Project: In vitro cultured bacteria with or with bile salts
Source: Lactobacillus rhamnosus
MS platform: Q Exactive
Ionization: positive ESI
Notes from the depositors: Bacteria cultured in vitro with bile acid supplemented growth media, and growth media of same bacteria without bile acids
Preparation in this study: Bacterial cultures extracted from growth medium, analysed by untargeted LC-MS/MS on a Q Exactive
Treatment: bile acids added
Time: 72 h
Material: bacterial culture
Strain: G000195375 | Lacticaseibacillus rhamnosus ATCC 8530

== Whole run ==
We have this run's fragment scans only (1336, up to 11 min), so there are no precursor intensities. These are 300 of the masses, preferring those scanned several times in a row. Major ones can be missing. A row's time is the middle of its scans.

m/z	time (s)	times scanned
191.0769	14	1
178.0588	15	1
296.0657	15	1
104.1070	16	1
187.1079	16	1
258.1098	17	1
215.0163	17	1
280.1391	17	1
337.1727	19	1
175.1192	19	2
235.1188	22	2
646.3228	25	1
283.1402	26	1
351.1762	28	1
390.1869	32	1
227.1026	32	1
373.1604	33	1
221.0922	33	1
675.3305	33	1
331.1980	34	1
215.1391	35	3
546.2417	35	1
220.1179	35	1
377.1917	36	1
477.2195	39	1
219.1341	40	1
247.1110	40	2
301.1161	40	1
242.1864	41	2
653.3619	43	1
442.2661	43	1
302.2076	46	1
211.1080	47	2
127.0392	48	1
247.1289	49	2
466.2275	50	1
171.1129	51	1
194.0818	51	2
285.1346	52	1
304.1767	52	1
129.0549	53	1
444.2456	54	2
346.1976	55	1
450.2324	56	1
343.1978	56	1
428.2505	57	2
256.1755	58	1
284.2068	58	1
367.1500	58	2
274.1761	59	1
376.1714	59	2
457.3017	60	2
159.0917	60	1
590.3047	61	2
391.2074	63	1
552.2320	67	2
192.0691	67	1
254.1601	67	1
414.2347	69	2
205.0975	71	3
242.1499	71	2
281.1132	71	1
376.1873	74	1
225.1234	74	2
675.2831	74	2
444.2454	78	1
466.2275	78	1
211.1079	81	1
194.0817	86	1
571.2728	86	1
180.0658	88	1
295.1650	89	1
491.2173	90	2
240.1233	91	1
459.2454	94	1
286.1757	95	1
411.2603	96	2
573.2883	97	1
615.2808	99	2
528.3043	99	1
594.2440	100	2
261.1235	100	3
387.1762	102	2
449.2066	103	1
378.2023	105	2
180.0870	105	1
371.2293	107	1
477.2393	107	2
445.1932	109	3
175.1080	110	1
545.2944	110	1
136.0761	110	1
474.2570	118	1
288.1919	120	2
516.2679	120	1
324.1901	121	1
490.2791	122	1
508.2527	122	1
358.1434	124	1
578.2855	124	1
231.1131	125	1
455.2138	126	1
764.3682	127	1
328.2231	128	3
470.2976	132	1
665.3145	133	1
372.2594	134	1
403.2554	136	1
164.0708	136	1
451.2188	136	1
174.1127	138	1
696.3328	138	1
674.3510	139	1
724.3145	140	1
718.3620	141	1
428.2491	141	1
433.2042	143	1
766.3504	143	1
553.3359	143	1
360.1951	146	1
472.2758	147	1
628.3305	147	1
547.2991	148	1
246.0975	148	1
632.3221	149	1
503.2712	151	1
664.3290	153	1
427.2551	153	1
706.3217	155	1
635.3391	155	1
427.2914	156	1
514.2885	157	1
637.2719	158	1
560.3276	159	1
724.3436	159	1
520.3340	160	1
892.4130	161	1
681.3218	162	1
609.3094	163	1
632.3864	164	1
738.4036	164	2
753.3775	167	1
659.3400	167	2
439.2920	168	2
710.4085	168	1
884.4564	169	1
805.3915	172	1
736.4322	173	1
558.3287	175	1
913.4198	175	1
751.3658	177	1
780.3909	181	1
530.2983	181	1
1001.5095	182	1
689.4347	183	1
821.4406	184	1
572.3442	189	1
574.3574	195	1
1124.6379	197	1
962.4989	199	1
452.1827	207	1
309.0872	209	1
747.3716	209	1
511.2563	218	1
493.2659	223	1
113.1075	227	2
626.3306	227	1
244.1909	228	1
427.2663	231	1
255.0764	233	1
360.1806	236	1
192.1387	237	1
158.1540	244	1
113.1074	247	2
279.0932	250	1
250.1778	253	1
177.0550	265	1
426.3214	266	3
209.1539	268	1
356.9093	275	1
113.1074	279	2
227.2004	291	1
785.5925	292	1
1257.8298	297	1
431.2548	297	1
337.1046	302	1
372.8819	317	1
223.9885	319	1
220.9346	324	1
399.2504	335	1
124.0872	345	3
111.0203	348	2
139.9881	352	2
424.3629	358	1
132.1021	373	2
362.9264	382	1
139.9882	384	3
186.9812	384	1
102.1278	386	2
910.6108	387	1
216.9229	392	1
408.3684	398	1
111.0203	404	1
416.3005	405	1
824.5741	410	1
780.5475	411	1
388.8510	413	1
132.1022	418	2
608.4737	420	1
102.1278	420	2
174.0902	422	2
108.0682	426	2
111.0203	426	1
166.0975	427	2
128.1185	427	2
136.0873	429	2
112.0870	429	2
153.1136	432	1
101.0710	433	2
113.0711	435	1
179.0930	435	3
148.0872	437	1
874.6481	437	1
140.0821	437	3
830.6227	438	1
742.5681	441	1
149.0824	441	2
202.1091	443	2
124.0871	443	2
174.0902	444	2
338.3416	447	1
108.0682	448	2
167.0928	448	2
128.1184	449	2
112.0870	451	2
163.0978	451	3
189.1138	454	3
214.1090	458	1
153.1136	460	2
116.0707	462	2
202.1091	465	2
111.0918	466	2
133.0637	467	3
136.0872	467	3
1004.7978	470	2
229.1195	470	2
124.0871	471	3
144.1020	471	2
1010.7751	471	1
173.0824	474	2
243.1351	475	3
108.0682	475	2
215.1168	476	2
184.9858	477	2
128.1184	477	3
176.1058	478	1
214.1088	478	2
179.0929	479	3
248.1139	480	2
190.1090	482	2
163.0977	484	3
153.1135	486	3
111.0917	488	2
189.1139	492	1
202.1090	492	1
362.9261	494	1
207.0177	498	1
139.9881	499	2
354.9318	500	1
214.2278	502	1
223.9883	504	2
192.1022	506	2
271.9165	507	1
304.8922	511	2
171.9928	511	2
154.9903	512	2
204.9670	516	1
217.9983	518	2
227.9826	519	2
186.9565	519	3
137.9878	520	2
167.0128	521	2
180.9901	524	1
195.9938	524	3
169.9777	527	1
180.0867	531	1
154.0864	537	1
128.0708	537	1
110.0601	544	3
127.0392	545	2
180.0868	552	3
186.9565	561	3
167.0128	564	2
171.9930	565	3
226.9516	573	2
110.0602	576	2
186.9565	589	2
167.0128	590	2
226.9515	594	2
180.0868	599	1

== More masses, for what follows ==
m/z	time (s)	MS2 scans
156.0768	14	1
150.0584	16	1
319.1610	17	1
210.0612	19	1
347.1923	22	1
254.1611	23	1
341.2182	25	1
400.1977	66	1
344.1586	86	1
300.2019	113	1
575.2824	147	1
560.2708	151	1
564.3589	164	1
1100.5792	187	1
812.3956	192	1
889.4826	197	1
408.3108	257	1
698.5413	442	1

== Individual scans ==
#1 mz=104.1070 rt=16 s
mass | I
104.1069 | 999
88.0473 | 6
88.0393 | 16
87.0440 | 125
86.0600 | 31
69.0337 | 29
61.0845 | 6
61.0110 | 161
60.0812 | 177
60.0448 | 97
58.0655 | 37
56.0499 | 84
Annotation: [M]+ of C5H14NO: Choline, C[N+](C)(C)CCO. Likely class: Organonitrogen compounds.
Chance of each structure for C5H14NO [M]+:
- Choline, C[N+](C)(C)CCO, p=92%
- other, p=8%
Peaks:
- m/z 56.0499 C3H6N+
- m/z 58.0655 C3H8N+ dimethyliminium
- m/z 60.0448 C2H6NO+ (C3H8 lost)
- m/z 60.0812 C3H10N+ protonated trimethylamine
- m/z 104.1069 precursor

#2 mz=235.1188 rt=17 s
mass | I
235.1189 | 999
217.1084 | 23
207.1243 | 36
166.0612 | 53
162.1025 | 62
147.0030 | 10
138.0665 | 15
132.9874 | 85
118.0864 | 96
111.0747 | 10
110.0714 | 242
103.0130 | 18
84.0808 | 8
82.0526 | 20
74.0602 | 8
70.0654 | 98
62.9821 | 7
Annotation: Formula C11H14N4O2, ion [M+H]+. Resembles Cyclo(his-pro) (O=C1NC(Cc2cnc[nH]2)C(=O)N2CCCC12) but not peak for peak; possibly an isomer. Belongs to Organic acids and derivatives > Carboxylic acids and derivatives.
Peaks:
- m/z 70.0654 C4H8N+ (C7H7N3O2 lost)
- m/z 110.0714 C5H8N3+ (C6H7NO2 lost)
- m/z 138.0665 C6H8N3O+ (C5H7NO lost)
- m/z 162.1025 C9H12N3+ (C2H3NO2 lost)
- m/z 166.0612 C7H8N3O2+ (C4H7N lost)
- m/z 207.1243 C10H15N4O+ (CO lost)
- m/z 217.1084 C11H13N4O+ (H2O lost)
- m/z 235.1189 precursor

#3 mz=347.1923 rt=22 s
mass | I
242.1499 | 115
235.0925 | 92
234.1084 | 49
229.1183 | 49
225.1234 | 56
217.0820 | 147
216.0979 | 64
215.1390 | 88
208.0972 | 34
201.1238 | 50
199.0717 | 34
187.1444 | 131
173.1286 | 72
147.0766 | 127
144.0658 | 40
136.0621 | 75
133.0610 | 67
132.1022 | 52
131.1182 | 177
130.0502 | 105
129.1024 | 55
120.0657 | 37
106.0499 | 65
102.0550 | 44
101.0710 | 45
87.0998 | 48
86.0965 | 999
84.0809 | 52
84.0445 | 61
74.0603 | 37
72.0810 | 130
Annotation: [M+H]+ of C14H26N4O6; a weak lead is Ile-Gln-Ser, CCC(C)C(N)C(=O)NC(CCC(N)=O)C(=O)NC(CO)C(=O)O or something close to it.
Chance of each structure for C14H26N4O6 [M+H]+:
- Ile-Gln-Ser, CCC(C)C(N)C(=O)NC(CCC(N)=O)C(=O)NC(CO)C(=O)O, p=20%
- Leu-Gln-Ser, CC(C)CC(N)C(=O)NC(CCC(N)=O)C(=O)NC(CO)C(=O)O, p=12%
- other, p=68%
Peaks:
- m/z 72.0810 C4H10N+
- m/z 84.0445 C4H6NO+
- m/z 84.0809 C5H10N+
- m/z 86.0965 C5H12N+
- m/z 101.0710 C4H9N2O+
- m/z 102.0550 C4H8NO2+
- m/z 106.0499 C3H8NO3+
- m/z 129.1024 C6H13N2O+
- m/z 130.0502 C5H8NO3+
- m/z 131.1182 C6H15N2O+
- m/z 132.1022 C6H14NO2+
- m/z 133.0610 C4H9N2O3+
- m/z 147.0766 C5H11N2O3+
- m/z 173.1286 C8H17N2O2+ (C6H10N2O4 lost)
- m/z 187.1444 C9H19N2O2+ (C5H8N2O4 lost)
- m/z 201.1238 C9H17N2O3+ (C5H10N2O3 lost)
- m/z 215.1390 C10H19N2O3+ (C4H8N2O3 lost)
- m/z 216.0979 C8H14N3O4+ (C6H13NO2 lost)
- m/z 217.0820 C8H13N2O5+ (C6H14N2O lost)
- m/z 225.1234 C11H17N2O3+ (C3H10N2O3 lost)
- m/z 229.1183 C10H17N2O4+ (C4H10N2O2 lost)
- m/z 234.1084 C8H16N3O5+ (C6H11NO lost)
- m/z 235.0925 C8H15N2O6+ (C6H12N2 lost)
- m/z 242.1499 C11H20N3O3+ (C3H7NO3 lost)

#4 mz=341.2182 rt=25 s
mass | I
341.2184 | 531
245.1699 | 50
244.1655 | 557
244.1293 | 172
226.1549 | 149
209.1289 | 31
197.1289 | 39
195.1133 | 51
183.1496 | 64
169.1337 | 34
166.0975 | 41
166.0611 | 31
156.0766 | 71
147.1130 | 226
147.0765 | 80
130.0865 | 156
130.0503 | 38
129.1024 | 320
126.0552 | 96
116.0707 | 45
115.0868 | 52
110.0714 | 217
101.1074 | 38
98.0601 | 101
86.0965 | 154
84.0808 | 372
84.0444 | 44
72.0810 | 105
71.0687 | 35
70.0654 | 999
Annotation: prolylprolyllysine, C16H28N4O4, [M+H]+, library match (level 2). SMILES NCCCCC(NC(=O)C1CCCN1C(=O)C1CCCN1)C(=O)O.
Peaks:
- m/z 70.0654 C4H8N+ pyrrolinium (proline/pyrrolidine immonium)
- m/z 72.0810 C4H10N+
- m/z 84.0444 C4H6NO+
- m/z 84.0808 C5H10N+
- m/z 86.0965 C5H12N+
- m/z 98.0601 C5H8NO+ (*C(=O)C1CCCN1)
- m/z 101.1074 C5H13N2+
- m/z 110.0714 C5H8N3+
- m/z 116.0707 C5H10NO2+
- m/z 126.0552 C6H8NO2+
- m/z 129.1024 C6H13N2O+
- m/z 130.0865 C6H12NO2+ (*C(CCCCN)C(=O)O)
- m/z 147.1130 C6H15N2O2+ (*NC(CCCCN)C(=O)O)
- m/z 156.0766 C6H10N3O2+ (C10H19NO2 lost)
- m/z 195.1133 C10H15N2O2+ (*C(=O)C1CCCN1C(=O)C1CCCN1)
- m/z 209.1289 C11H17N2O2+ (C5H12N2O2 lost)
- m/z 226.1549 C11H20N3O2+ (C5H9NO2 lost)
- m/z 244.1655 C11H22N3O3+ (*N1CCCC1C(=O)NC(CCCCN)C(=O)O)
- m/z 341.2184 precursor

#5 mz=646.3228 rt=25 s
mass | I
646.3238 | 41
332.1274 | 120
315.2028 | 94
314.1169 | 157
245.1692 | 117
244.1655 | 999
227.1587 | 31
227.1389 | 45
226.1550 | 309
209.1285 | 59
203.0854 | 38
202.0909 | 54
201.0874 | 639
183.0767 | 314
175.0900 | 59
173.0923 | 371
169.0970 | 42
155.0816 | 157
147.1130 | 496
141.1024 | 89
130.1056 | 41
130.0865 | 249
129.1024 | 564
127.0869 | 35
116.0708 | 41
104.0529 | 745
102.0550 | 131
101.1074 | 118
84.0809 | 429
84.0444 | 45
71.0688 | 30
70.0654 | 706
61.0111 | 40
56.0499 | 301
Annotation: [M+H]+ of C27H47N7O9S; a weak lead is CSCCC(NC(=O)C(C)NC(=O)C(N)CCC(=O)O)C(=O)NC(C)C(=O)N1CCCC1C(=O)NC(CCCCN)C(=O)O or something close to it. Likely class: Polypeptides.
Peaks:
- m/z 56.0499 C3H6N+
- m/z 61.0111 C2H5S+
- m/z 70.0654 C4H8N+
- m/z 84.0444 C4H6NO+
- m/z 84.0809 C5H10N+
- m/z 101.1074 C5H13N2+
- m/z 102.0550 C4H8NO2+
- m/z 104.0529 C4H10NS+
- m/z 116.0708 C5H10NO2+
- m/z 129.1024 C6H13N2O+
- m/z 130.0865 C6H12NO2+
- m/z 141.1024 C7H13N2O+
- m/z 147.1130 C6H15N2O2+
- m/z 155.0816 C7H11N2O2+
- m/z 169.0970 C8H13N2O2+
- m/z 173.0923 C7H13N2O3+
- m/z 175.0900 C7H15N2OS+
- m/z 183.0767 C8H11N2O3+
- m/z 201.0874 C8H13N2O4+
- m/z 209.1285 C11H17N2O2+
- m/z 226.1550 C11H20N3O2+
- m/z 227.1389 C11H19N2O3+
- m/z 244.1655 C11H22N3O3+
- m/z 315.2028 C14H27N4O4+
- m/z 646.3238 precursor

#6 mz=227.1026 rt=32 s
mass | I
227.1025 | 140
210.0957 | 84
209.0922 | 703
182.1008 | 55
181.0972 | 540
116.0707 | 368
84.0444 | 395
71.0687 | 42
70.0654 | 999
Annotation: PyroGlu-Pro, C10H14N2O4, [M+H]+, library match (level 2). SMILES O=C1CCC(C(=O)N2CCCC2C(=O)O)N1. Compound class: Organic acids and derivatives > Carboxylic acids and derivatives.
Peaks:
- m/z 70.0654 C4H8N+ pyrrolinium (proline/pyrrolidine immonium)
- m/z 84.0444 C4H6NO+ (*C1CCC(=O)N1)
- m/z 116.0707 C5H10NO2+ (C5H5NO2 lost)
- m/z 181.0972 C9H13N2O2+ (CH2O2 lost)
- m/z 209.0922 C10H13N2O3+ (H2O lost)
- m/z 227.1025 precursor

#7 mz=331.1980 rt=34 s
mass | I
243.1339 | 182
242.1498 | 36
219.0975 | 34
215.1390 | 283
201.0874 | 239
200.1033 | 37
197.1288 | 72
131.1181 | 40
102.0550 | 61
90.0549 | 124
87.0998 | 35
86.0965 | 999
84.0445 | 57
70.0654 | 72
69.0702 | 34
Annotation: [M+H]+ of C14H26N4O5; a weak lead is Leu-Gln-Ala, CC(C)CC(N)C(=O)NC(CCC(N)=O)C(=O)NC(C)C(=O)O or something close to it.
Peaks:
- m/z 70.0654 C4H8N+
- m/z 84.0445 C4H6NO+
- m/z 86.0965 C5H12N+
- m/z 90.0549 C3H8NO2+
- m/z 102.0550 C4H8NO2+
- m/z 197.1288 C10H17N2O2+ (C4H10N2O3 lost)
- m/z 201.0874 C8H13N2O4+ (C6H14N2O lost)
- m/z 215.1390 C10H19N2O3+ (C4H8N2O2 lost)
- m/z 243.1339 C11H19N2O4+ (C3H8N2O lost)

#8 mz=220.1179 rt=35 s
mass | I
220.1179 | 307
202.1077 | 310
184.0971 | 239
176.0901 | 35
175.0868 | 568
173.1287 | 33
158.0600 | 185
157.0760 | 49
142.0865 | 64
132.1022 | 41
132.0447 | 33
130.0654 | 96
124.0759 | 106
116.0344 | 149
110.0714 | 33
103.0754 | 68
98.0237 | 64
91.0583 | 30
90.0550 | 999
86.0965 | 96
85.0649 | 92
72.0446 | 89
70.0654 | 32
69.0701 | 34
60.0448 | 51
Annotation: [M+H]+ of C9H17NO5: pantothenic acid, CC(C)(CO)C(O)C(=O)NCCC(=O)O.
Chance of each structure for C9H17NO5 [M+H]+:
- pantothenic acid, CC(C)(CO)C(O)C(=O)NCCC(=O)O, p=95%
- other, p=5%
Peaks:
- m/z 60.0448 C2H6NO+ (C7H12O4 lost)
- m/z 72.0446 C3H6NO+ (C6H12O4 lost)
- m/z 85.0649 C5H9O+ (C4H9NO4 lost)
- m/z 86.0965 C5H12N+ (C4H6O5 lost)
- m/z 90.0550 C3H8NO2+ (C6H10O3 lost)
- m/z 98.0237 C4H4NO2+
- m/z 103.0754 C5H11O2+ (*C(O)C(C)(C)CO)
- m/z 116.0344 C4H6NO3+ (*C(=O)NCCC(=O)O)
- m/z 124.0759 C7H10NO+
- m/z 130.0654 C9H8N+
- m/z 132.1022 C6H14NO2+ (C3H4O3 lost)
- m/z 142.0865 C7H12NO2+ (C2H6O3 lost)
- m/z 184.0971 C9H14NO3+ (2 H2O lost)
- m/z 202.1077 C9H16NO4+ (H2O lost)
- m/z 220.1179 precursor

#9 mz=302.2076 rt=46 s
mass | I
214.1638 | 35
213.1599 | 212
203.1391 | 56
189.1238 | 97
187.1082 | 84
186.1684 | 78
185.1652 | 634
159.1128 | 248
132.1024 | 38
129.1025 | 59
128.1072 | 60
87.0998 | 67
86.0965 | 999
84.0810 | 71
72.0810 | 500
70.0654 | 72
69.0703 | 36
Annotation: [M+H]+ of C14H27N3O4; a weak lead is Ile-Val-Ala, CCC(C)C(N)C(=O)NC(C(=O)NC(C)C(=O)O)C(C)C or something close to it.
Chance of each structure for C14H27N3O4 [M+H]+:
- Ile-Val-Ala, CCC(C)C(N)C(=O)NC(C(=O)NC(C)C(=O)O)C(C)C, p=24%
- Val-Ile-Ala, CCC(C)C(NC(=O)C(N)C(C)C)C(=O)NC(C)C(=O)O, p=4%
- Leu-Val-Ala, CC(C)CC(N)C(=O)NC(C(=O)NC(C)C(=O)O)C(C)C, p=3%
- other, p=69%
Peaks:
- m/z 70.0654 C4H8N+
- m/z 72.0810 C4H10N+
- m/z 84.0810 C5H10N+
- m/z 86.0965 C5H12N+
- m/z 128.1072 C7H14NO+ (C7H14N2O3 lost)
- m/z 129.1025 C6H13N2O+ (C8H15NO3 lost)
- m/z 159.1128 C7H15N2O2+ (C7H13NO2 lost)
- m/z 185.1652 C10H21N2O+ (C4H7NO3 lost)
- m/z 187.1082 C8H15N2O3+ (C6H13NO lost)
- m/z 189.1238 C8H17N2O3+ (C6H11NO lost)
- m/z 203.1391 C9H19N2O3+ (C5H9NO lost)
- m/z 213.1599 C11H21N2O2+ (C3H7NO2 lost)

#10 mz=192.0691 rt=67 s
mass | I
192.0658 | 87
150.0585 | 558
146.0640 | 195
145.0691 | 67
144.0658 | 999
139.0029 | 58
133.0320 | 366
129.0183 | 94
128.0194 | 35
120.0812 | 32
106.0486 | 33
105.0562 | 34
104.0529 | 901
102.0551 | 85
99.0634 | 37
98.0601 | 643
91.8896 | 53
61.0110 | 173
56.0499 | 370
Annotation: N-acetyl-dl-methionine, C7H13NO3S, [M+H]+, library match (level 2). SMILES CSCCC(NC(C)=O)C(=O)O Could also be CCCC(=O)NC(CS)C(=O)O.
Peaks:
- m/z 56.0499 C3H6N+ (C4H8O3S lost)
- m/z 61.0110 C2H5S+ (C5H9NO3 lost)
- m/z 98.0601 C5H8NO+ (C2H6O2S lost)
- m/z 102.0551 C4H8NO2+ (C3H6OS lost)
- m/z 104.0529 C4H10NS+ (C3H4O3 lost)
- m/z 133.0320 C5H9O2S+ (C2H5NO lost)
- m/z 144.0658 C6H10NO3+ (CH4S lost)
- m/z 146.0640 C6H12NOS+ (CH2O2 lost)
- m/z 150.0585 C5H12NO2S+ (C2H2O lost)

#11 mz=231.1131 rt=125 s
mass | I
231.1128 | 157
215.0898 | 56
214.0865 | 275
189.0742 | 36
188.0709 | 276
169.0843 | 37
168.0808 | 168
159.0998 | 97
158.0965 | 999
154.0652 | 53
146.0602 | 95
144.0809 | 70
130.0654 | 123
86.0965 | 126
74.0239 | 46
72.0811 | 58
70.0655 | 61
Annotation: [M+H]+, C13H14N2O2, C1c2c([nH]c3ccccc23)C(C)NC1C(=O)O, Tetrahydroharman-3-carboxylic acid [level 2] A positional isomer or stereoisomer could give the same spectrum.
Peaks:
- m/z 74.0239 C2H4NO2+ (C11H11N lost)
- m/z 130.0654 C9H8N+ indolylmethyl (quinolinium)
- m/z 144.0809 C10H10N+ (C3H5NO2 lost)
- m/z 146.0602 C9H8NO+ (C4H7NO lost)
- m/z 154.0652 C11H8N+ (C2H7NO2 lost)
- m/z 158.0965 C11H12N+ (C2H3NO2 lost)
- m/z 168.0808 C12H10N+ (CH5NO2 lost)
- m/z 188.0709 C11H10NO2+ (C2H5N lost)
- m/z 214.0865 C13H12NO2+ (NH3 lost)
- m/z 231.1128 precursor

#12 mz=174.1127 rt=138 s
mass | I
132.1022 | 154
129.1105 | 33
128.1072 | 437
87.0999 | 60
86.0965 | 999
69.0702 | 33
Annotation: [M+H]+ of C8H15NO3; a weak lead is N-acetyl-l-leucine, CC(=O)NC(CC(C)C)C(=O)O or something close to it. Likely class: Carboxylic acids and derivatives.
Peaks:
- m/z 86.0965 C5H12N+ (C3H4O3 lost)
- m/z 128.1072 C7H14NO+ (CH2O2 lost)
- m/z 132.1022 C6H14NO2+ (C2H2O lost)

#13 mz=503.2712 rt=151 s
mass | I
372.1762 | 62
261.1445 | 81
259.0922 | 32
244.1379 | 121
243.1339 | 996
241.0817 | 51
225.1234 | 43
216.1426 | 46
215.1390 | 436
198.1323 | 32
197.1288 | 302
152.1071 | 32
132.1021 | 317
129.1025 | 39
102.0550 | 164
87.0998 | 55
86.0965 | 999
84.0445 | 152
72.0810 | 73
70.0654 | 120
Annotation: [M+H]+ of C22H38N4O9; a weak lead is CC(C)CC(N)C(=O)NC(CCC(=O)O)C(=O)NC(CCC(=O)O)C(=O)NC(CC(C)C)C(=O)O or something close to it. Likely class: Polypeptides.
Chance of each structure for C22H38N4O9 [M+H]+:
- CC(C)CC(N)C(=O)NC(CCC(=O)O)C(=O)NC(CCC(=O)O)C(=O)NC(CC(C)C)C(=O)O, p=34%
- other, p=66%
Peaks:
- m/z 70.0654 C4H8N+
- m/z 72.0810 C4H10N+
- m/z 84.0445 C4H6NO+
- m/z 86.0965 C5H12N+
- m/z 102.0550 C4H8NO2+
- m/z 132.1021 C6H14NO2+
- m/z 197.1288 C10H17N2O2+
- m/z 215.1390 C10H19N2O3+
- m/z 225.1234 C11H17N2O3+
- m/z 241.0817 C10H13N2O5+
- m/z 243.1339 C11H19N2O4+
- m/z 261.1445 C11H21N2O5+
- m/z 372.1762 C16H26N3O7+ (C6H13NO2 lost)

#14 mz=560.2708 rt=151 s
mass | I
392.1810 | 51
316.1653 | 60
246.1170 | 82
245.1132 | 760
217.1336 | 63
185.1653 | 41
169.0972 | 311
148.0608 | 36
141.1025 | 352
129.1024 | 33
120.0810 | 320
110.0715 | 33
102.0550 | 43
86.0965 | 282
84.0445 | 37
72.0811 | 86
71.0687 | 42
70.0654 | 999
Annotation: [M+H]+ of C27H37N5O8; probably CC(N)C(=O)N1CCCC1C(=O)NC(Cc1ccccc1)C(=O)N1CCCC1C(=O)NC(CCC(=O)O)C(=O)O or a near isomer. Likely class: Polypeptides.
Peaks:
- m/z 70.0654 C4H8N+
- m/z 72.0811 C4H10N+
- m/z 86.0965 C5H12N+
- m/z 102.0550 C4H8NO2+
- m/z 120.0810 C8H10N+
- m/z 141.1025 C7H13N2O+
- m/z 169.0972 C8H13N2O2+
- m/z 185.1653 C10H21N2O+
- m/z 217.1336 C13H17N2O+
- m/z 245.1132 C10H17N2O5+
- m/z 316.1653 C17H22N3O3+
- m/z 392.1810 C19H26N3O6+ (C8H12N2O2 lost)

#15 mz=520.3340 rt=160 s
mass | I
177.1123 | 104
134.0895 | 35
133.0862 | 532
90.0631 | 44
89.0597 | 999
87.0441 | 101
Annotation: Putatively undecaethylene glycol (C22H46O12, [M+NH4]+): OCCOCCOCCOCCOCCOCCOCCOCCOCCOCCOCCO.
Peaks:
- m/z 87.0441 C4H7O2+
- m/z 89.0597 C4H9O2+ (*CCOCCO)
- m/z 133.0862 C6H13O3+ (*CCOCCOCCO)
- m/z 177.1123 C8H17O4+ (*CCOCCOCCOCCO)

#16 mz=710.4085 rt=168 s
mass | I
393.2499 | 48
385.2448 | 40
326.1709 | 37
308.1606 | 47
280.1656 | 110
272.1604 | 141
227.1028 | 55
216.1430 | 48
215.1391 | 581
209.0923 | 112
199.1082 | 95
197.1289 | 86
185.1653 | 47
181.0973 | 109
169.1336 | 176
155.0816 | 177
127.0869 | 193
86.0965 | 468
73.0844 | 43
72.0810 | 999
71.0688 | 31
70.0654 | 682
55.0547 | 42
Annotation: [M+H]+ of C33H55N7O10; probably CC(C)CC(NC(=O)C(NC(=O)C1CCCN1C(=O)C(N)CCC(=O)O)C(C)C)C(=O)NCC(=O)N1CCCC1C(=O)NC(C(=O)O)C(C)C or a near isomer.
Peaks:
- m/z 55.0547 C4H7+
- m/z 70.0654 C4H8N+
- m/z 72.0810 C4H10N+
- m/z 86.0965 C5H12N+
- m/z 127.0869 C6H11N2O+
- m/z 155.0816 C7H11N2O2+
- m/z 169.1336 C9H17N2O+
- m/z 181.0973 C9H13N2O2+
- m/z 185.1653 C10H21N2O+
- m/z 197.1289 C10H17N2O2+
- m/z 199.1082 C9H15N2O3+
- m/z 209.0923 C10H13N2O3+
- m/z 215.1391 C10H19N2O3+
- m/z 227.1028 C10H15N2O4+
- m/z 272.1604 C12H22N3O4+
- m/z 280.1656 C14H22N3O3+
- m/z 308.1606 C15H22N3O4+

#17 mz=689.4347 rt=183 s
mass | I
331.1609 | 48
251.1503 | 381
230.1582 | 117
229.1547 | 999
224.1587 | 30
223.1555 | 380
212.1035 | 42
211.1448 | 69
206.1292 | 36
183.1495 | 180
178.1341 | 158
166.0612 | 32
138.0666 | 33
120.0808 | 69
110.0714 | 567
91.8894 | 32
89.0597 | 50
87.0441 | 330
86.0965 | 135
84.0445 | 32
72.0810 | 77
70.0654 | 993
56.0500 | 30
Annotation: [M+H]+ of C34H56N8O7; a weak lead is CC(C)CC(NC(=O)C1CCCN1C(=O)C(CC(C)C)NC(=O)C1CCCN1C(=O)C(CC(C)C)NC(=O)C(N)Cc1cnc[nH]1)C(=O)O or something close to it.
Chance of each structure for C34H56N8O7 [M+H]+:
- CC(C)CC(NC(=O)C1CCCN1C(=O)C(CC(C)C)NC(=O)C1CCCN1C(=O)C(CC(C)C)NC(=O)C(N)Cc1cnc[nH]1)C(=O)O, p=31%
- CC(C)CC(N)C(=O)NC(Cc1cnc[nH]1)C(=O)NC(CC(C)C)C(=O)N1CCCC1C(=O)NC(CC(C)C)C(=O)N1CCCC1C(=O)O, p=4%
- other, p=65%
Peaks:
- m/z 70.0654 C4H8N+
- m/z 72.0810 C4H10N+
- m/z 86.0965 C5H12N+
- m/z 87.0441 C4H7O2+
- m/z 110.0714 C5H8N3+
- m/z 120.0808 C8H10N+
- m/z 178.1341 C10H16N3+
- m/z 183.1495 C10H19N2O+
- m/z 211.1448 C11H19N2O2+
- m/z 212.1035 C9H14N3O3+
- m/z 223.1555 C11H19N4O+
- m/z 229.1547 C11H21N2O3+
- m/z 251.1503 C12H19N4O2+
- m/z 331.1609 C13H23N4O6+

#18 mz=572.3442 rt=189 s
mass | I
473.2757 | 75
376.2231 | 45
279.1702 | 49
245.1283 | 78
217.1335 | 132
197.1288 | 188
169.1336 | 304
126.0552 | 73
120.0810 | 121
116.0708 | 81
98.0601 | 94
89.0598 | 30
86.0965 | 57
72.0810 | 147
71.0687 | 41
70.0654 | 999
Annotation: [M+H]+ of C30H45N5O6; a weak lead is CC(C)CC(NC(=O)C(Cc1ccccc1)NC(=O)C1CCCN1C(=O)C1CCCN1C(=O)C(N)C(C)C)C(=O)O or something close to it. Likely class: Polypeptides.
Peaks:
- m/z 70.0654 C4H8N+
- m/z 72.0810 C4H10N+
- m/z 86.0965 C5H12N+
- m/z 98.0601 C5H8NO+
- m/z 116.0708 C5H10NO2+
- m/z 120.0810 C8H10N+
- m/z 126.0552 C6H8NO2+
- m/z 169.1336 C9H17N2O+
- m/z 197.1288 C10H17N2O2+
- m/z 217.1335 C13H17N2O+
- m/z 245.1283 C14H17N2O2+
- m/z 279.1702 C15H23N2O3+
- m/z 376.2231 C20H30N3O4+ (C10H16N2O2 lost)
- m/z 473.2757 C25H37N4O5+ (C5H9NO lost)

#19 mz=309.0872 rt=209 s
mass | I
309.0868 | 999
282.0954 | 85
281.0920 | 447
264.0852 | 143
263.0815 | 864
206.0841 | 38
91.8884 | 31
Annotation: [M+H]+ of C17H12N2O4, probably Flazin, O=C(O)c1cc2c([nH]c3ccccc32)c(-c2ccc(CO)o2)n1.
Chance of each structure for C17H12N2O4 [M+H]+:
- Flazin, O=C(O)c1cc2c([nH]c3ccccc32)c(-c2ccc(CO)o2)n1, p=75%
- other, p=25%
Peaks:
- m/z 263.0815 C16H11N2O2+ (CH2O2 lost)
- m/z 281.0920 C16H13N2O3+ (CO lost)
- m/z 309.0868 precursor

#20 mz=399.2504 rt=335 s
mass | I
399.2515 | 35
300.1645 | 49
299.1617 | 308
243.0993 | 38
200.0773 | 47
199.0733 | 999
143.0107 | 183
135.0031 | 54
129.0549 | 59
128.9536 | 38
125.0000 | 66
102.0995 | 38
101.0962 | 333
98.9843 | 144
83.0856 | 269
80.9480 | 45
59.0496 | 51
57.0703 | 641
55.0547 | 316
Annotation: [M+H]+ of C18H39O7P: Tri(butoxyethyl)phosphate, CCCCOCCOP(=O)(OCCOCCCC)OCCOCCCC. Likely class: Organic phosphoric acids and derivatives.
Chance of each structure for C18H39O7P [M+H]+:
- Tri(butoxyethyl)phosphate, CCCCOCCOP(=O)(OCCOCCCC)OCCOCCCC, p=96%
- other, p=4%
Peaks:
- m/z 55.0547 C4H7+
- m/z 57.0703 C4H9+ (*CCCC)
- m/z 59.0496 C3H7O+
- m/z 83.0856 C6H11+
- m/z 98.9843 H4O4P+
- m/z 101.0962 C6H13O+ (*CCOCCCC)
- m/z 125.0000 C2H6O4P+
- m/z 129.0549 C6H9O3+
- m/z 143.0107 C2H8O5P+
- m/z 199.0733 C6H16O5P+
- m/z 299.1617 C12H28O6P+ (*OP(=O)(OCCOCCCC)OCCOCCCC)
- m/z 399.2515 precursor

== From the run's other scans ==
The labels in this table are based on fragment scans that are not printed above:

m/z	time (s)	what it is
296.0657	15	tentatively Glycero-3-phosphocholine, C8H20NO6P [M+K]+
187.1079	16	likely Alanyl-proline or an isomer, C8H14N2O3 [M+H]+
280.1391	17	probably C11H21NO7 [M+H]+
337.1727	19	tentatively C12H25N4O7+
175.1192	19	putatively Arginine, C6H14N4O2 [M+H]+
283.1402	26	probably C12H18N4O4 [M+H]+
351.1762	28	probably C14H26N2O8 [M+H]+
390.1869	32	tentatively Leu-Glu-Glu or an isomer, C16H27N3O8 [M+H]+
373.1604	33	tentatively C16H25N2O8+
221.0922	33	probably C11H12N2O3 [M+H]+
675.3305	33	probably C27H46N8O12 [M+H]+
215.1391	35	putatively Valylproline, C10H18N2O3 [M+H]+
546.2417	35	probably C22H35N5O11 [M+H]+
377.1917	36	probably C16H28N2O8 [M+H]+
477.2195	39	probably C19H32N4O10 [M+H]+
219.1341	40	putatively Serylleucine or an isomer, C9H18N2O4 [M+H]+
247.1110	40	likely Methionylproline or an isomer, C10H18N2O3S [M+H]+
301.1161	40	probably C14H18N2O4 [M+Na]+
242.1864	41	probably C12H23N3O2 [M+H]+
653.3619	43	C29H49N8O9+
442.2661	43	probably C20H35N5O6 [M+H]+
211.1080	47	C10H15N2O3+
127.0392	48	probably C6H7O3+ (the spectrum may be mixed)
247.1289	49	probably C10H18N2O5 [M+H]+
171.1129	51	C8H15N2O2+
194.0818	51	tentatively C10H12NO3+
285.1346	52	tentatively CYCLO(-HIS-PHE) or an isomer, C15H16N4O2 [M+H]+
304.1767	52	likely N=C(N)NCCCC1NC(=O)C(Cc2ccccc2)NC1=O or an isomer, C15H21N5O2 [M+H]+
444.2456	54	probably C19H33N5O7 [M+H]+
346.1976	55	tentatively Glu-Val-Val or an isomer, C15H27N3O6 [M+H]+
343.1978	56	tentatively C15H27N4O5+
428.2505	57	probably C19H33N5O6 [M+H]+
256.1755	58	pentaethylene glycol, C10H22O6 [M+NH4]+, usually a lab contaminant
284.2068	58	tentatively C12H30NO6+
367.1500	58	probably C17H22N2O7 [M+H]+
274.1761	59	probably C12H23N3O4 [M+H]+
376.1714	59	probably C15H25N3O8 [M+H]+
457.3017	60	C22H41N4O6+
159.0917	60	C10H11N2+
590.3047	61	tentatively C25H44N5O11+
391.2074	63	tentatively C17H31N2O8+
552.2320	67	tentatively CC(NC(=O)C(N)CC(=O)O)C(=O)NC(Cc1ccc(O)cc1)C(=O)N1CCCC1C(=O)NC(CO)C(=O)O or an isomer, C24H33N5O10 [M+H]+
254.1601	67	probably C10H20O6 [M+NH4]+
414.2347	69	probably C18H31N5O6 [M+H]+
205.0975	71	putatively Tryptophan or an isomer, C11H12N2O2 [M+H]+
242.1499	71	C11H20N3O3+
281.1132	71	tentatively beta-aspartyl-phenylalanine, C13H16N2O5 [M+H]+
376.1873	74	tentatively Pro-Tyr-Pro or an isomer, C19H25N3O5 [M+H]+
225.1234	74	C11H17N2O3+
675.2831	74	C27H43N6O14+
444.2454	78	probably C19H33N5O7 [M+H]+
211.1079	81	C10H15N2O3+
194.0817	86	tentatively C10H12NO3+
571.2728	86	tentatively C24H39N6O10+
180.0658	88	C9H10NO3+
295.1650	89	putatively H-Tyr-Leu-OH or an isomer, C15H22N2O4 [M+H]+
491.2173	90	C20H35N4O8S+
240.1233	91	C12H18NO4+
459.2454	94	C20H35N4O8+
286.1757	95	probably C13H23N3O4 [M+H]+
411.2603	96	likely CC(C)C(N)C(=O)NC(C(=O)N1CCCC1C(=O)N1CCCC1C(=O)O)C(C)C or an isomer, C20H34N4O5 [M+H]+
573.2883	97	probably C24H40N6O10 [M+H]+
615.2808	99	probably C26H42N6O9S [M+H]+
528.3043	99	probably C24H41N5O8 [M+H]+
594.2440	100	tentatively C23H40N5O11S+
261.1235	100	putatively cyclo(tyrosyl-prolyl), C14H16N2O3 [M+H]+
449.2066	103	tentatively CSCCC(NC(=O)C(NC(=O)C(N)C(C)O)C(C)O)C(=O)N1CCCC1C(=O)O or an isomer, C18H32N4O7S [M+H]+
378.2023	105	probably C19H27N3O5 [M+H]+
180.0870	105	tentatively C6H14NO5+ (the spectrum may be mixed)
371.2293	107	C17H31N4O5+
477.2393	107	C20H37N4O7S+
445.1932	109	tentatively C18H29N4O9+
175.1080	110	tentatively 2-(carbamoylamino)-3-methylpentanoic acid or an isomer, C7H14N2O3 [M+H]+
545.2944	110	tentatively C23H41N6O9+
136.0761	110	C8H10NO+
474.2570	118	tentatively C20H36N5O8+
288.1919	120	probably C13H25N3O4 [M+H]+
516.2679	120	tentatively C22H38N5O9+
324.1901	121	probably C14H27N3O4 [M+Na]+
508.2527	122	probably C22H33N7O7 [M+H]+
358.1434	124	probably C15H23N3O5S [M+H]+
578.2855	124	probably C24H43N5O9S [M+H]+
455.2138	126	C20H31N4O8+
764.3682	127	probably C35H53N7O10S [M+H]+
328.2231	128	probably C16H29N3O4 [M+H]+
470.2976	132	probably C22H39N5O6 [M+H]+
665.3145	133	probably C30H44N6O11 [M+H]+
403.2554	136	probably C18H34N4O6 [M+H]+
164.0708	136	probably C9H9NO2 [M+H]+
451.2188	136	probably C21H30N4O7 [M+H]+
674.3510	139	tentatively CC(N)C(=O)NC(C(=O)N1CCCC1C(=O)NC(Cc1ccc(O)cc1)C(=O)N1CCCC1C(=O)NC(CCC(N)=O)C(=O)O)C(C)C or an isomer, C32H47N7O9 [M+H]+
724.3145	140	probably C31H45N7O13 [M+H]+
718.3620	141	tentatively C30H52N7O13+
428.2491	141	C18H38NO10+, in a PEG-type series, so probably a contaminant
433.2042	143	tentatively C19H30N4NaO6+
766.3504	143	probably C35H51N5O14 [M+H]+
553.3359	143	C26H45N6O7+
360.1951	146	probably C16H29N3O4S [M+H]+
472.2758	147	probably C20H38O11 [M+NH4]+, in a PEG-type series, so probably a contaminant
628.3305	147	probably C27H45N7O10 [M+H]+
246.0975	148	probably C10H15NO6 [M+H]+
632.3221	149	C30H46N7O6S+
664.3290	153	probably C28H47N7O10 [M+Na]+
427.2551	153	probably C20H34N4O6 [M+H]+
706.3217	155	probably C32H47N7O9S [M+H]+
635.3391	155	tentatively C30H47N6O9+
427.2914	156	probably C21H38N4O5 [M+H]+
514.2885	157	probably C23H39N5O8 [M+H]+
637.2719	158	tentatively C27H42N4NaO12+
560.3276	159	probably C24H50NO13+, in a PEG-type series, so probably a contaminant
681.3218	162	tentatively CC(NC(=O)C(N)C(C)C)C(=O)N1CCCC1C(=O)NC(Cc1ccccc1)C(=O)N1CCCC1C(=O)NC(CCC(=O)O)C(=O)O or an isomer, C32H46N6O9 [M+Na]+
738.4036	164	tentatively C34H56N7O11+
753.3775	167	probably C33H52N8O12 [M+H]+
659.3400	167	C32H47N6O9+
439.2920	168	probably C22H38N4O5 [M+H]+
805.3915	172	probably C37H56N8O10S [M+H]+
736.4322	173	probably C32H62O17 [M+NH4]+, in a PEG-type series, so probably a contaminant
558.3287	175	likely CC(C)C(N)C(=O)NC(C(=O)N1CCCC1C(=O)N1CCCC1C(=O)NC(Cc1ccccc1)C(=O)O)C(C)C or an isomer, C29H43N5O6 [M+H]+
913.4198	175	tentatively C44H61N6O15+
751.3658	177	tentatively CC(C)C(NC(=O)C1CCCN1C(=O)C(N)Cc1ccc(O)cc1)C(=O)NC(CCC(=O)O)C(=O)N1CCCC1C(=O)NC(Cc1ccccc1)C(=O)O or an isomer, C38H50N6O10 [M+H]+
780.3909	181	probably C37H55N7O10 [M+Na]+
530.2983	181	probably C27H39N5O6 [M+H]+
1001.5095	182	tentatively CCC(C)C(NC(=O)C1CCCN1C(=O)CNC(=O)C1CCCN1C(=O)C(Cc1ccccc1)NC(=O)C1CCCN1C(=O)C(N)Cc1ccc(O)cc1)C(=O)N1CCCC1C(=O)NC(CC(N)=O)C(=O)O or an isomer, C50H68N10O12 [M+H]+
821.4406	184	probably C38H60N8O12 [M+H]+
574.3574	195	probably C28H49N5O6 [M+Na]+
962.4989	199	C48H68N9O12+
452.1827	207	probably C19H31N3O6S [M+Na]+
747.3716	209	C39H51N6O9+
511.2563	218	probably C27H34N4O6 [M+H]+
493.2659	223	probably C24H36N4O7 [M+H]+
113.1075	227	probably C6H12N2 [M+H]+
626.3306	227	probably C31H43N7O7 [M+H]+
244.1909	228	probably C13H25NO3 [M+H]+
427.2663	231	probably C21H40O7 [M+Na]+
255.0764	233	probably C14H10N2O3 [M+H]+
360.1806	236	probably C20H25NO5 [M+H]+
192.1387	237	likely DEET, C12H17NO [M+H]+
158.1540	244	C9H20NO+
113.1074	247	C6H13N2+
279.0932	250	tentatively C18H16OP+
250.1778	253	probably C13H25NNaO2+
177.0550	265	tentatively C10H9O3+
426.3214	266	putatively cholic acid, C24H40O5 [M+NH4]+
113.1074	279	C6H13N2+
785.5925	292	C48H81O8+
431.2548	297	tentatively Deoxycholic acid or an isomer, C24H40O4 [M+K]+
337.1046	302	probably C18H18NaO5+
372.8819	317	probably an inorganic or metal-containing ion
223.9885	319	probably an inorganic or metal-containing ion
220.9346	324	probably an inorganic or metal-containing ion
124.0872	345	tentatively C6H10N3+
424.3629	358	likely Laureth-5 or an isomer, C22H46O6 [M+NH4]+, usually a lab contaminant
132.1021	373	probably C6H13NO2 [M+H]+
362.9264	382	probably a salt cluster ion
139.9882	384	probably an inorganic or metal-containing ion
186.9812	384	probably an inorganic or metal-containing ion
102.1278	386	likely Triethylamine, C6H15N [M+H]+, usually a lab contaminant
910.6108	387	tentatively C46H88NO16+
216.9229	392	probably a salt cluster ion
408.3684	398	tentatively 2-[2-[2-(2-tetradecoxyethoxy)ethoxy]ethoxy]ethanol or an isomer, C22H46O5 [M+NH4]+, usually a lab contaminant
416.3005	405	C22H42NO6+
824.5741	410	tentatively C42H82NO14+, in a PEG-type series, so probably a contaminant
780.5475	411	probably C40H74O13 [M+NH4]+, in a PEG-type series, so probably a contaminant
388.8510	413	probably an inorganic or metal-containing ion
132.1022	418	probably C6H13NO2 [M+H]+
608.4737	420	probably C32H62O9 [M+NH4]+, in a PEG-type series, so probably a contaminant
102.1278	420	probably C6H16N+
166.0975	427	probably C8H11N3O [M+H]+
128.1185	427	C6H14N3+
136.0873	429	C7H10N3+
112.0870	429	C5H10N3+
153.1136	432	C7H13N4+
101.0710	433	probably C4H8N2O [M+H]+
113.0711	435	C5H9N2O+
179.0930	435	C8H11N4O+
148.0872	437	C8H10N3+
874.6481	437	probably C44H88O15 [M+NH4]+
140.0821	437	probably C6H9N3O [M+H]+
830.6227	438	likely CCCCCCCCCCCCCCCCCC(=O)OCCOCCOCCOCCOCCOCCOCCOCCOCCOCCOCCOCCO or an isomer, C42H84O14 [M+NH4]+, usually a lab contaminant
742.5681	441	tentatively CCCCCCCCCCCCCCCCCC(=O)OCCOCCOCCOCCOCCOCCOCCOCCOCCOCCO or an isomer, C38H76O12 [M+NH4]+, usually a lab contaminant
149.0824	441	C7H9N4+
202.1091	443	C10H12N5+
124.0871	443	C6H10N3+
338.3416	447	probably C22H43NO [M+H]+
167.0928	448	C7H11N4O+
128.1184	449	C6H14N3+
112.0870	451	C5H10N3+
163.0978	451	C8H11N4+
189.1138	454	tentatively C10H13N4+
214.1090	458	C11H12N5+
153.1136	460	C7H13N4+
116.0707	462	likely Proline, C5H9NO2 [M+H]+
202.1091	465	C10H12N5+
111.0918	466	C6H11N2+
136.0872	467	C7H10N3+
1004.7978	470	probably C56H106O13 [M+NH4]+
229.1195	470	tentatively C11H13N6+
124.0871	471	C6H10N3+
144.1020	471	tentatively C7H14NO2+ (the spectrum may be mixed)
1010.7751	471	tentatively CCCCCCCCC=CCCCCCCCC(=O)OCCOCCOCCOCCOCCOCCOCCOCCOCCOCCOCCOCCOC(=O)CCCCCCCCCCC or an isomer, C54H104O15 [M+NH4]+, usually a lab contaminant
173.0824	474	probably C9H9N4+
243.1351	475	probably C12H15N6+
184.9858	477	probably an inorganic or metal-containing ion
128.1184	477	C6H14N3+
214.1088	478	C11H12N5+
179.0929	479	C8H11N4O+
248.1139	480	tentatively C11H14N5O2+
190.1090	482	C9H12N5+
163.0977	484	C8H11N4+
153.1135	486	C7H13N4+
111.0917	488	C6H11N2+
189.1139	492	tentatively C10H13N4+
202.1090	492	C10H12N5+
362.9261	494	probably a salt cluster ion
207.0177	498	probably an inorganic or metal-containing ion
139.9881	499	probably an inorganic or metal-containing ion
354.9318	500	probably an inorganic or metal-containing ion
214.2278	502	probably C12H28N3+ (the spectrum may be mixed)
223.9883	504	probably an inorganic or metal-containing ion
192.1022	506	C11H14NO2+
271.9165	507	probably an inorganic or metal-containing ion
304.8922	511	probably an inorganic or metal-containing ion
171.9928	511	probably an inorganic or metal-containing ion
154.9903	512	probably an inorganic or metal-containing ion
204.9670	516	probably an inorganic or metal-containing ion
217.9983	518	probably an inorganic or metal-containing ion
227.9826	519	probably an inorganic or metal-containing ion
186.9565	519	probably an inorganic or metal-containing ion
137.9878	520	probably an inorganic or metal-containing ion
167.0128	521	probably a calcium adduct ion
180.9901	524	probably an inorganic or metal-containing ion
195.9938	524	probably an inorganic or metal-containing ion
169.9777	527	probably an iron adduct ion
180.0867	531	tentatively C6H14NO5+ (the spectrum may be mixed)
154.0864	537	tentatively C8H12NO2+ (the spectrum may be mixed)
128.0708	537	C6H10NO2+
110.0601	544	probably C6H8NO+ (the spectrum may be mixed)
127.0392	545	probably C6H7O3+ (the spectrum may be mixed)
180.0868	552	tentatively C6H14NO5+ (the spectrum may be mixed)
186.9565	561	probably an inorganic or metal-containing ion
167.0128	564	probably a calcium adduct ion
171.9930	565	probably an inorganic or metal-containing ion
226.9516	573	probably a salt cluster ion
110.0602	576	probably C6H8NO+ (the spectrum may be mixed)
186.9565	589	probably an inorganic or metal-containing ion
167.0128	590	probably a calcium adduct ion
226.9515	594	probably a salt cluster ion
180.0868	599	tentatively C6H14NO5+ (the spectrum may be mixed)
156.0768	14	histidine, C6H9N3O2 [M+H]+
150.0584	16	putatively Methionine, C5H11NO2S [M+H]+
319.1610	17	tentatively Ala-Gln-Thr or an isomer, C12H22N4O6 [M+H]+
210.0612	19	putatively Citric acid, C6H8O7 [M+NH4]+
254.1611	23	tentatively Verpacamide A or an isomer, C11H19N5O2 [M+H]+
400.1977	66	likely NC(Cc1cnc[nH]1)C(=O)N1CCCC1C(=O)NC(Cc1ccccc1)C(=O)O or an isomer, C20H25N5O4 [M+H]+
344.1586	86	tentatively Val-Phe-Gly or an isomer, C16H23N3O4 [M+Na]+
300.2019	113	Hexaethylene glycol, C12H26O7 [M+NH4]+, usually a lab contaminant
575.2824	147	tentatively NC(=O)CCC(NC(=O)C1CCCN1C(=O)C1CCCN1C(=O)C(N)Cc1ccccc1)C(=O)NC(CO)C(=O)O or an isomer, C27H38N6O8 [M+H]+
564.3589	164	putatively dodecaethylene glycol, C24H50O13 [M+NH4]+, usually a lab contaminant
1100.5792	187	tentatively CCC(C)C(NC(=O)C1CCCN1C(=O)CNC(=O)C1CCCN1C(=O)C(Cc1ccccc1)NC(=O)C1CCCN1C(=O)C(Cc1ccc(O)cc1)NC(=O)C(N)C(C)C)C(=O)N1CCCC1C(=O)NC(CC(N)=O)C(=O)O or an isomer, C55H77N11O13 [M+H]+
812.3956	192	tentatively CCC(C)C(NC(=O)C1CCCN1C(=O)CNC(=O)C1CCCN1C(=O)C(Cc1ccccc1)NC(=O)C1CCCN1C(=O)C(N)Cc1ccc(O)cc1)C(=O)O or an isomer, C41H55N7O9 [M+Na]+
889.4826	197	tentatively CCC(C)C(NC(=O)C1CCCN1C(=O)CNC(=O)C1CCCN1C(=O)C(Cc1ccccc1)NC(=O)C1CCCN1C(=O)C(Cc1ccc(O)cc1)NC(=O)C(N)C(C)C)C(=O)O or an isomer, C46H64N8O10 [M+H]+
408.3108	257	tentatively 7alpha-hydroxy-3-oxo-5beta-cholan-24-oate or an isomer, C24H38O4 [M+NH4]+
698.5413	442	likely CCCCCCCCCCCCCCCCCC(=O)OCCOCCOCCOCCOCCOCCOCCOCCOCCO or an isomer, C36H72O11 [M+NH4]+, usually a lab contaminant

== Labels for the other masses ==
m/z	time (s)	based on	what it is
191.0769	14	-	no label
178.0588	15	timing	probably [M+Na]+ of the molecule that gives 156.0768 (histidine)
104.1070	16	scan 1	Choline, C5H14NO [M]+
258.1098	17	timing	probably [M+H]+ of the molecule that gives 296.0657 (tentatively Glycero-3-phosphocholine)
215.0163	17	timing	probably [M+Na]+ of the molecule that gives 210.0612 (putatively Citric acid)
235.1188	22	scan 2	tentatively Cyclo(his-pro) or an isomer, C11H14N4O2 [M+H]+
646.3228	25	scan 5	tentatively CSCCC(NC(=O)C(C)NC(=O)C(N)CCC(=O)O)C(=O)NC(C)C(=O)N1CCCC1C(=O)NC(CCCCN)C(=O)O or an isomer, C27H47N7O9S [M+H]+
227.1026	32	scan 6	putatively PyroGlu-Pro, C10H14N2O4 [M+H]+
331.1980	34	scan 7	tentatively Leu-Gln-Ala or an isomer, C14H26N4O5 [M+H]+
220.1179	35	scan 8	pantothenic acid, C9H17NO5 [M+H]+
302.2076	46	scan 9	tentatively Ile-Val-Ala or an isomer, C14H27N3O4 [M+H]+
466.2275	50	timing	probably [M+Na]+ of the molecule that gives 444.2456 (C19H33N5O7)
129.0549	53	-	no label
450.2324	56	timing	probably [M+Na]+ of the molecule that gives 428.2505 (C19H33N5O6)
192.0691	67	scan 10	putatively N-acetyl-dl-methionine or an isomer, C7H13NO3S [M+H]+
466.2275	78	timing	probably [M+Na]+ of the molecule that gives 444.2454 (C19H33N5O7)
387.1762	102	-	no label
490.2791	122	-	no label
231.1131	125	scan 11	putatively Tetrahydroharman-3-carboxylic acid, C13H14N2O2 [M+H]+
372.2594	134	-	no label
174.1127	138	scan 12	tentatively N-acetyl-l-leucine or an isomer, C8H15NO3 [M+H]+
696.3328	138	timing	probably [M+Na]+ of the molecule that gives 674.3510 (C32H47N7O9)
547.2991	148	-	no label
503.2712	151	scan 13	tentatively CC(C)CC(N)C(=O)NC(CCC(=O)O)C(=O)NC(CCC(=O)O)C(=O)NC(CC(C)C)C(=O)O or an isomer, C22H38N4O9 [M+H]+
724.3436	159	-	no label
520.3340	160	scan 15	putatively undecaethylene glycol, C22H46O12 [M+NH4]+, usually a lab contaminant
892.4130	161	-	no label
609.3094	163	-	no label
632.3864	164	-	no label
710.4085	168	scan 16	likely CC(C)CC(NC(=O)C(NC(=O)C1CCCN1C(=O)C(N)CCC(=O)O)C(C)C)C(=O)NCC(=O)N1CCCC1C(=O)NC(C(=O)O)C(C)C or an isomer, C33H55N7O10 [M+H]+
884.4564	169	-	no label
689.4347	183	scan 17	tentatively CC(C)CC(NC(=O)C1CCCN1C(=O)C(CC(C)C)NC(=O)C1CCCN1C(=O)C(CC(C)C)NC(=O)C(N)Cc1cnc[nH]1)C(=O)O or an isomer, C34H56N8O7 [M+H]+
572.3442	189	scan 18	tentatively CC(C)CC(NC(=O)C(Cc1ccccc1)NC(=O)C1CCCN1C(=O)C1CCCN1C(=O)C(N)C(C)C)C(=O)O or an isomer, C30H45N5O6 [M+H]+
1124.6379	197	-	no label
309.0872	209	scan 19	likely Flazin, C17H12N2O4 [M+H]+
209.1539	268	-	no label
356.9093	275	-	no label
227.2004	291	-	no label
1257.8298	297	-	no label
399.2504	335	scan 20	Tri(butoxyethyl)phosphate, C18H39O7P [M+H]+, usually a lab contaminant
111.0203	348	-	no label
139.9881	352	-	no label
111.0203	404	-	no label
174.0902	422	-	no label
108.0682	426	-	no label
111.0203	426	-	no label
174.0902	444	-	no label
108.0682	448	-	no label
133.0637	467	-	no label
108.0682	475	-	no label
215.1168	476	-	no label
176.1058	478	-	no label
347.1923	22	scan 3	tentatively Ile-Gln-Ser or an isomer, C14H26N4O6 [M+H]+
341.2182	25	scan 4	putatively prolylprolyllysine, C16H28N4O4 [M+H]+
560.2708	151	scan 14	likely CC(N)C(=O)N1CCCC1C(=O)NC(Cc1ccccc1)C(=O)N1CCCC1C(=O)NC(CCC(=O)O)C(=O)O or an isomer, C27H37N5O8 [M+H]+

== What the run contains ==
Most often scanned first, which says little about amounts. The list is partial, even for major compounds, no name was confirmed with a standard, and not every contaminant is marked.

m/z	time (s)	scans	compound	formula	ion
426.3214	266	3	putatively cholic acid	C24H40O5	[M+NH4]+
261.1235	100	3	putatively cyclo(tyrosyl-prolyl)	C14H16N2O3	[M+H]+
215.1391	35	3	putatively Valylproline	C10H18N2O3	[M+H]+
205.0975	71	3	putatively Tryptophan or an isomer	C11H12N2O2	[M+H]+
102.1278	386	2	likely Triethylamine, usually a lab contaminant	C6H15N	[M+H]+
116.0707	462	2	likely Proline	C5H9NO2	[M+H]+
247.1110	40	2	likely Methionylproline or an isomer	C10H18N2O3S	[M+H]+
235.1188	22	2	tentatively Cyclo(his-pro) or an isomer	C11H14N4O2	[M+H]+
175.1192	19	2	putatively Arginine	C6H14N4O2	[M+H]+
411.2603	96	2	likely CC(C)C(N)C(=O)NC(C(=O)N1CCCC1C(=O)N1CCCC1C(=O)O)C(C)C or an isomer	C20H34N4O5	[M+H]+
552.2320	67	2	tentatively CC(NC(=O)C(N)CC(=O)O)C(=O)NC(Cc1ccc(O)cc1)C(=O)N1CCCC1C(=O)NC(CO)C(=O)O or an isomer	C24H33N5O10	[M+H]+
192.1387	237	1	likely DEET	C12H17NO	[M+H]+
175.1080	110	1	tentatively 2-(carbamoylamino)-3-methylpentanoic acid or an isomer	C7H14N2O3	[M+H]+
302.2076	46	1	tentatively Ile-Val-Ala or an isomer	C14H27N3O4	[M+H]+
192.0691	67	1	putatively N-acetyl-dl-methionine or an isomer	C7H13NO3S	[M+H]+
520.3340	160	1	putatively undecaethylene glycol, usually a lab contaminant	C22H46O12	[M+NH4]+
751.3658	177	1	tentatively CC(C)C(NC(=O)C1CCCN1C(=O)C(N)Cc1ccc(O)cc1)C(=O)NC(CCC(=O)O)C(=O)N1CCCC1C(=O)NC(Cc1ccccc1)C(=O)O or an isomer	C38H50N6O10	[M+H]+
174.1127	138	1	tentatively N-acetyl-l-leucine or an isomer	C8H15NO3	[M+H]+
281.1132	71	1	tentatively beta-aspartyl-phenylalanine	C13H16N2O5	[M+H]+
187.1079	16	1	likely Alanyl-proline or an isomer	C8H14N2O3	[M+H]+
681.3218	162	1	tentatively CC(NC(=O)C(N)C(C)C)C(=O)N1CCCC1C(=O)NC(Cc1ccccc1)C(=O)N1CCCC1C(=O)NC(CCC(=O)O)C(=O)O or an isomer	C32H46N6O9	[M+Na]+
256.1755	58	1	pentaethylene glycol, usually a lab contaminant	C10H22O6	[M+NH4]+
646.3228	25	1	tentatively CSCCC(NC(=O)C(C)NC(=O)C(N)CCC(=O)O)C(=O)NC(C)C(=O)N1CCCC1C(=O)NC(CCCCN)C(=O)O or an isomer	C27H47N7O9S	[M+H]+
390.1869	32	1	tentatively Leu-Glu-Glu or an isomer	C16H27N3O8	[M+H]+
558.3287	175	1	likely CC(C)C(N)C(=O)NC(C(=O)N1CCCC1C(=O)N1CCCC1C(=O)NC(Cc1ccccc1)C(=O)O)C(C)C or an isomer	C29H43N5O6	[M+H]+
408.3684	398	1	tentatively 2-[2-[2-(2-tetradecoxyethoxy)ethoxy]ethoxy]ethanol or an isomer, usually a lab contaminant	C22H46O5	[M+NH4]+
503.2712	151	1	tentatively CC(C)CC(N)C(=O)NC(CCC(=O)O)C(=O)NC(CCC(=O)O)C(=O)NC(CC(C)C)C(=O)O or an isomer	C22H38N4O9	[M+H]+
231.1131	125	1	putatively Tetrahydroharman-3-carboxylic acid	C13H14N2O2	[M+H]+
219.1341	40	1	putatively Serylleucine or an isomer	C9H18N2O4	[M+H]+
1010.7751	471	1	tentatively CCCCCCCCC=CCCCCCCCC(=O)OCCOCCOCCOCCOCCOCCOCCOCCOCCOCCOCCOCCOC(=O)CCCCCCCCCCC or an isomer, usually a lab contaminant	C54H104O15	[M+NH4]+
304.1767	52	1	likely N=C(N)NCCCC1NC(=O)C(Cc2ccccc2)NC1=O or an isomer	C15H21N5O2	[M+H]+
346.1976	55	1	tentatively Glu-Val-Val or an isomer	C15H27N3O6	[M+H]+
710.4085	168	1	likely CC(C)CC(NC(=O)C(NC(=O)C1CCCN1C(=O)C(N)CCC(=O)O)C(C)C)C(=O)NCC(=O)N1CCCC1C(=O)NC(C(=O)O)C(C)C or an isomer	C33H55N7O10	[M+H]+
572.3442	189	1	tentatively CC(C)CC(NC(=O)C(Cc1ccccc1)NC(=O)C1CCCN1C(=O)C1CCCN1C(=O)C(N)C(C)C)C(=O)O or an isomer	C30H45N5O6	[M+H]+
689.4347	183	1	tentatively CC(C)CC(NC(=O)C1CCCN1C(=O)C(CC(C)C)NC(=O)C1CCCN1C(=O)C(CC(C)C)NC(=O)C(N)Cc1cnc[nH]1)C(=O)O or an isomer	C34H56N8O7	[M+H]+
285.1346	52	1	tentatively CYCLO(-HIS-PHE) or an isomer	C15H16N4O2	[M+H]+
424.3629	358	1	likely Laureth-5 or an isomer, usually a lab contaminant	C22H46O6	[M+NH4]+
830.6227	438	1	likely CCCCCCCCCCCCCCCCCC(=O)OCCOCCOCCOCCOCCOCCOCCOCCOCCOCCOCCOCCO or an isomer, usually a lab contaminant	C42H84O14	[M+NH4]+
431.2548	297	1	tentatively Deoxycholic acid or an isomer	C24H40O4	[M+K]+
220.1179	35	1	pantothenic acid	C9H17NO5	[M+H]+
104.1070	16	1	Choline	C5H14NO	[M]+
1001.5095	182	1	tentatively CCC(C)C(NC(=O)C1CCCN1C(=O)CNC(=O)C1CCCN1C(=O)C(Cc1ccccc1)NC(=O)C1CCCN1C(=O)C(N)Cc1ccc(O)cc1)C(=O)N1CCCC1C(=O)NC(CC(N)=O)C(=O)O or an isomer	C50H68N10O12	[M+H]+
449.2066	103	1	tentatively CSCCC(NC(=O)C(NC(=O)C(N)C(C)O)C(C)O)C(=O)N1CCCC1C(=O)O or an isomer	C18H32N4O7S	[M+H]+
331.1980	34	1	tentatively Leu-Gln-Ala or an isomer	C14H26N4O5	[M+H]+
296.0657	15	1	tentatively Glycero-3-phosphocholine	C8H20NO6P	[M+K]+
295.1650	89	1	putatively H-Tyr-Leu-OH or an isomer	C15H22N2O4	[M+H]+
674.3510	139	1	tentatively CC(N)C(=O)NC(C(=O)N1CCCC1C(=O)NC(Cc1ccc(O)cc1)C(=O)N1CCCC1C(=O)NC(CCC(N)=O)C(=O)O)C(C)C or an isomer	C32H47N7O9	[M+H]+
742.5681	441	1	tentatively CCCCCCCCCCCCCCCCCC(=O)OCCOCCOCCOCCOCCOCCOCCOCCOCCOCCO or an isomer, usually a lab contaminant	C38H76O12	[M+NH4]+
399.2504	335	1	Tri(butoxyethyl)phosphate, usually a lab contaminant	C18H39O7P	[M+H]+
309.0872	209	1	likely Flazin	C17H12N2O4	[M+H]+
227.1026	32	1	putatively PyroGlu-Pro	C10H14N2O4	[M+H]+
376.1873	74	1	tentatively Pro-Tyr-Pro or an isomer	C19H25N3O5	[M+H]+
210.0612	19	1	putatively Citric acid	C6H8O7	[M+NH4]+
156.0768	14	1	histidine	C6H9N3O2	[M+H]+
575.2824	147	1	tentatively NC(=O)CCC(NC(=O)C1CCCN1C(=O)C1CCCN1C(=O)C(N)Cc1ccccc1)C(=O)NC(CO)C(=O)O or an isomer	C27H38N6O8	[M+H]+
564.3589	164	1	putatively dodecaethylene glycol, usually a lab contaminant	C24H50O13	[M+NH4]+
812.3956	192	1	tentatively CCC(C)C(NC(=O)C1CCCN1C(=O)CNC(=O)C1CCCN1C(=O)C(Cc1ccccc1)NC(=O)C1CCCN1C(=O)C(N)Cc1ccc(O)cc1)C(=O)O or an isomer	C41H55N7O9	[M+Na]+
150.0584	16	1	putatively Methionine	C5H11NO2S	[M+H]+
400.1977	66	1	likely NC(Cc1cnc[nH]1)C(=O)N1CCCC1C(=O)NC(Cc1ccccc1)C(=O)O or an isomer	C20H25N5O4	[M+H]+
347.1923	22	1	tentatively Ile-Gln-Ser or an isomer	C14H26N4O6	[M+H]+
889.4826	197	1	tentatively CCC(C)C(NC(=O)C1CCCN1C(=O)CNC(=O)C1CCCN1C(=O)C(Cc1ccccc1)NC(=O)C1CCCN1C(=O)C(Cc1ccc(O)cc1)NC(=O)C(N)C(C)C)C(=O)O or an isomer	C46H64N8O10	[M+H]+
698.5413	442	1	likely CCCCCCCCCCCCCCCCCC(=O)OCCOCCOCCOCCOCCOCCOCCOCCOCCO or an isomer, usually a lab contaminant	C36H72O11	[M+NH4]+
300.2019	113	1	Hexaethylene glycol, usually a lab contaminant	C12H26O7	[M+NH4]+
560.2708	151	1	likely CC(N)C(=O)N1CCCC1C(=O)NC(Cc1ccccc1)C(=O)N1CCCC1C(=O)NC(CCC(=O)O)C(=O)O or an isomer	C27H37N5O8	[M+H]+
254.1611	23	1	tentatively Verpacamide A or an isomer	C11H19N5O2	[M+H]+
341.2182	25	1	putatively prolylprolyllysine	C16H28N4O4	[M+H]+
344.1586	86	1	tentatively Val-Phe-Gly or an isomer	C16H23N3O4	[M+Na]+
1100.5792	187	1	tentatively CCC(C)C(NC(=O)C1CCCN1C(=O)CNC(=O)C1CCCN1C(=O)C(Cc1ccccc1)NC(=O)C1CCCN1C(=O)C(Cc1ccc(O)cc1)NC(=O)C(N)C(C)C)C(=O)N1CCCC1C(=O)NC(CC(N)=O)C(=O)O or an isomer	C55H77N11O13	[M+H]+
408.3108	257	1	tentatively 7alpha-hydroxy-3-oxo-5beta-cholan-24-oate or an isomer	C24H38O4	[M+NH4]+
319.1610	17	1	tentatively Ala-Gln-Thr or an isomer	C12H22N4O6	[M+H]+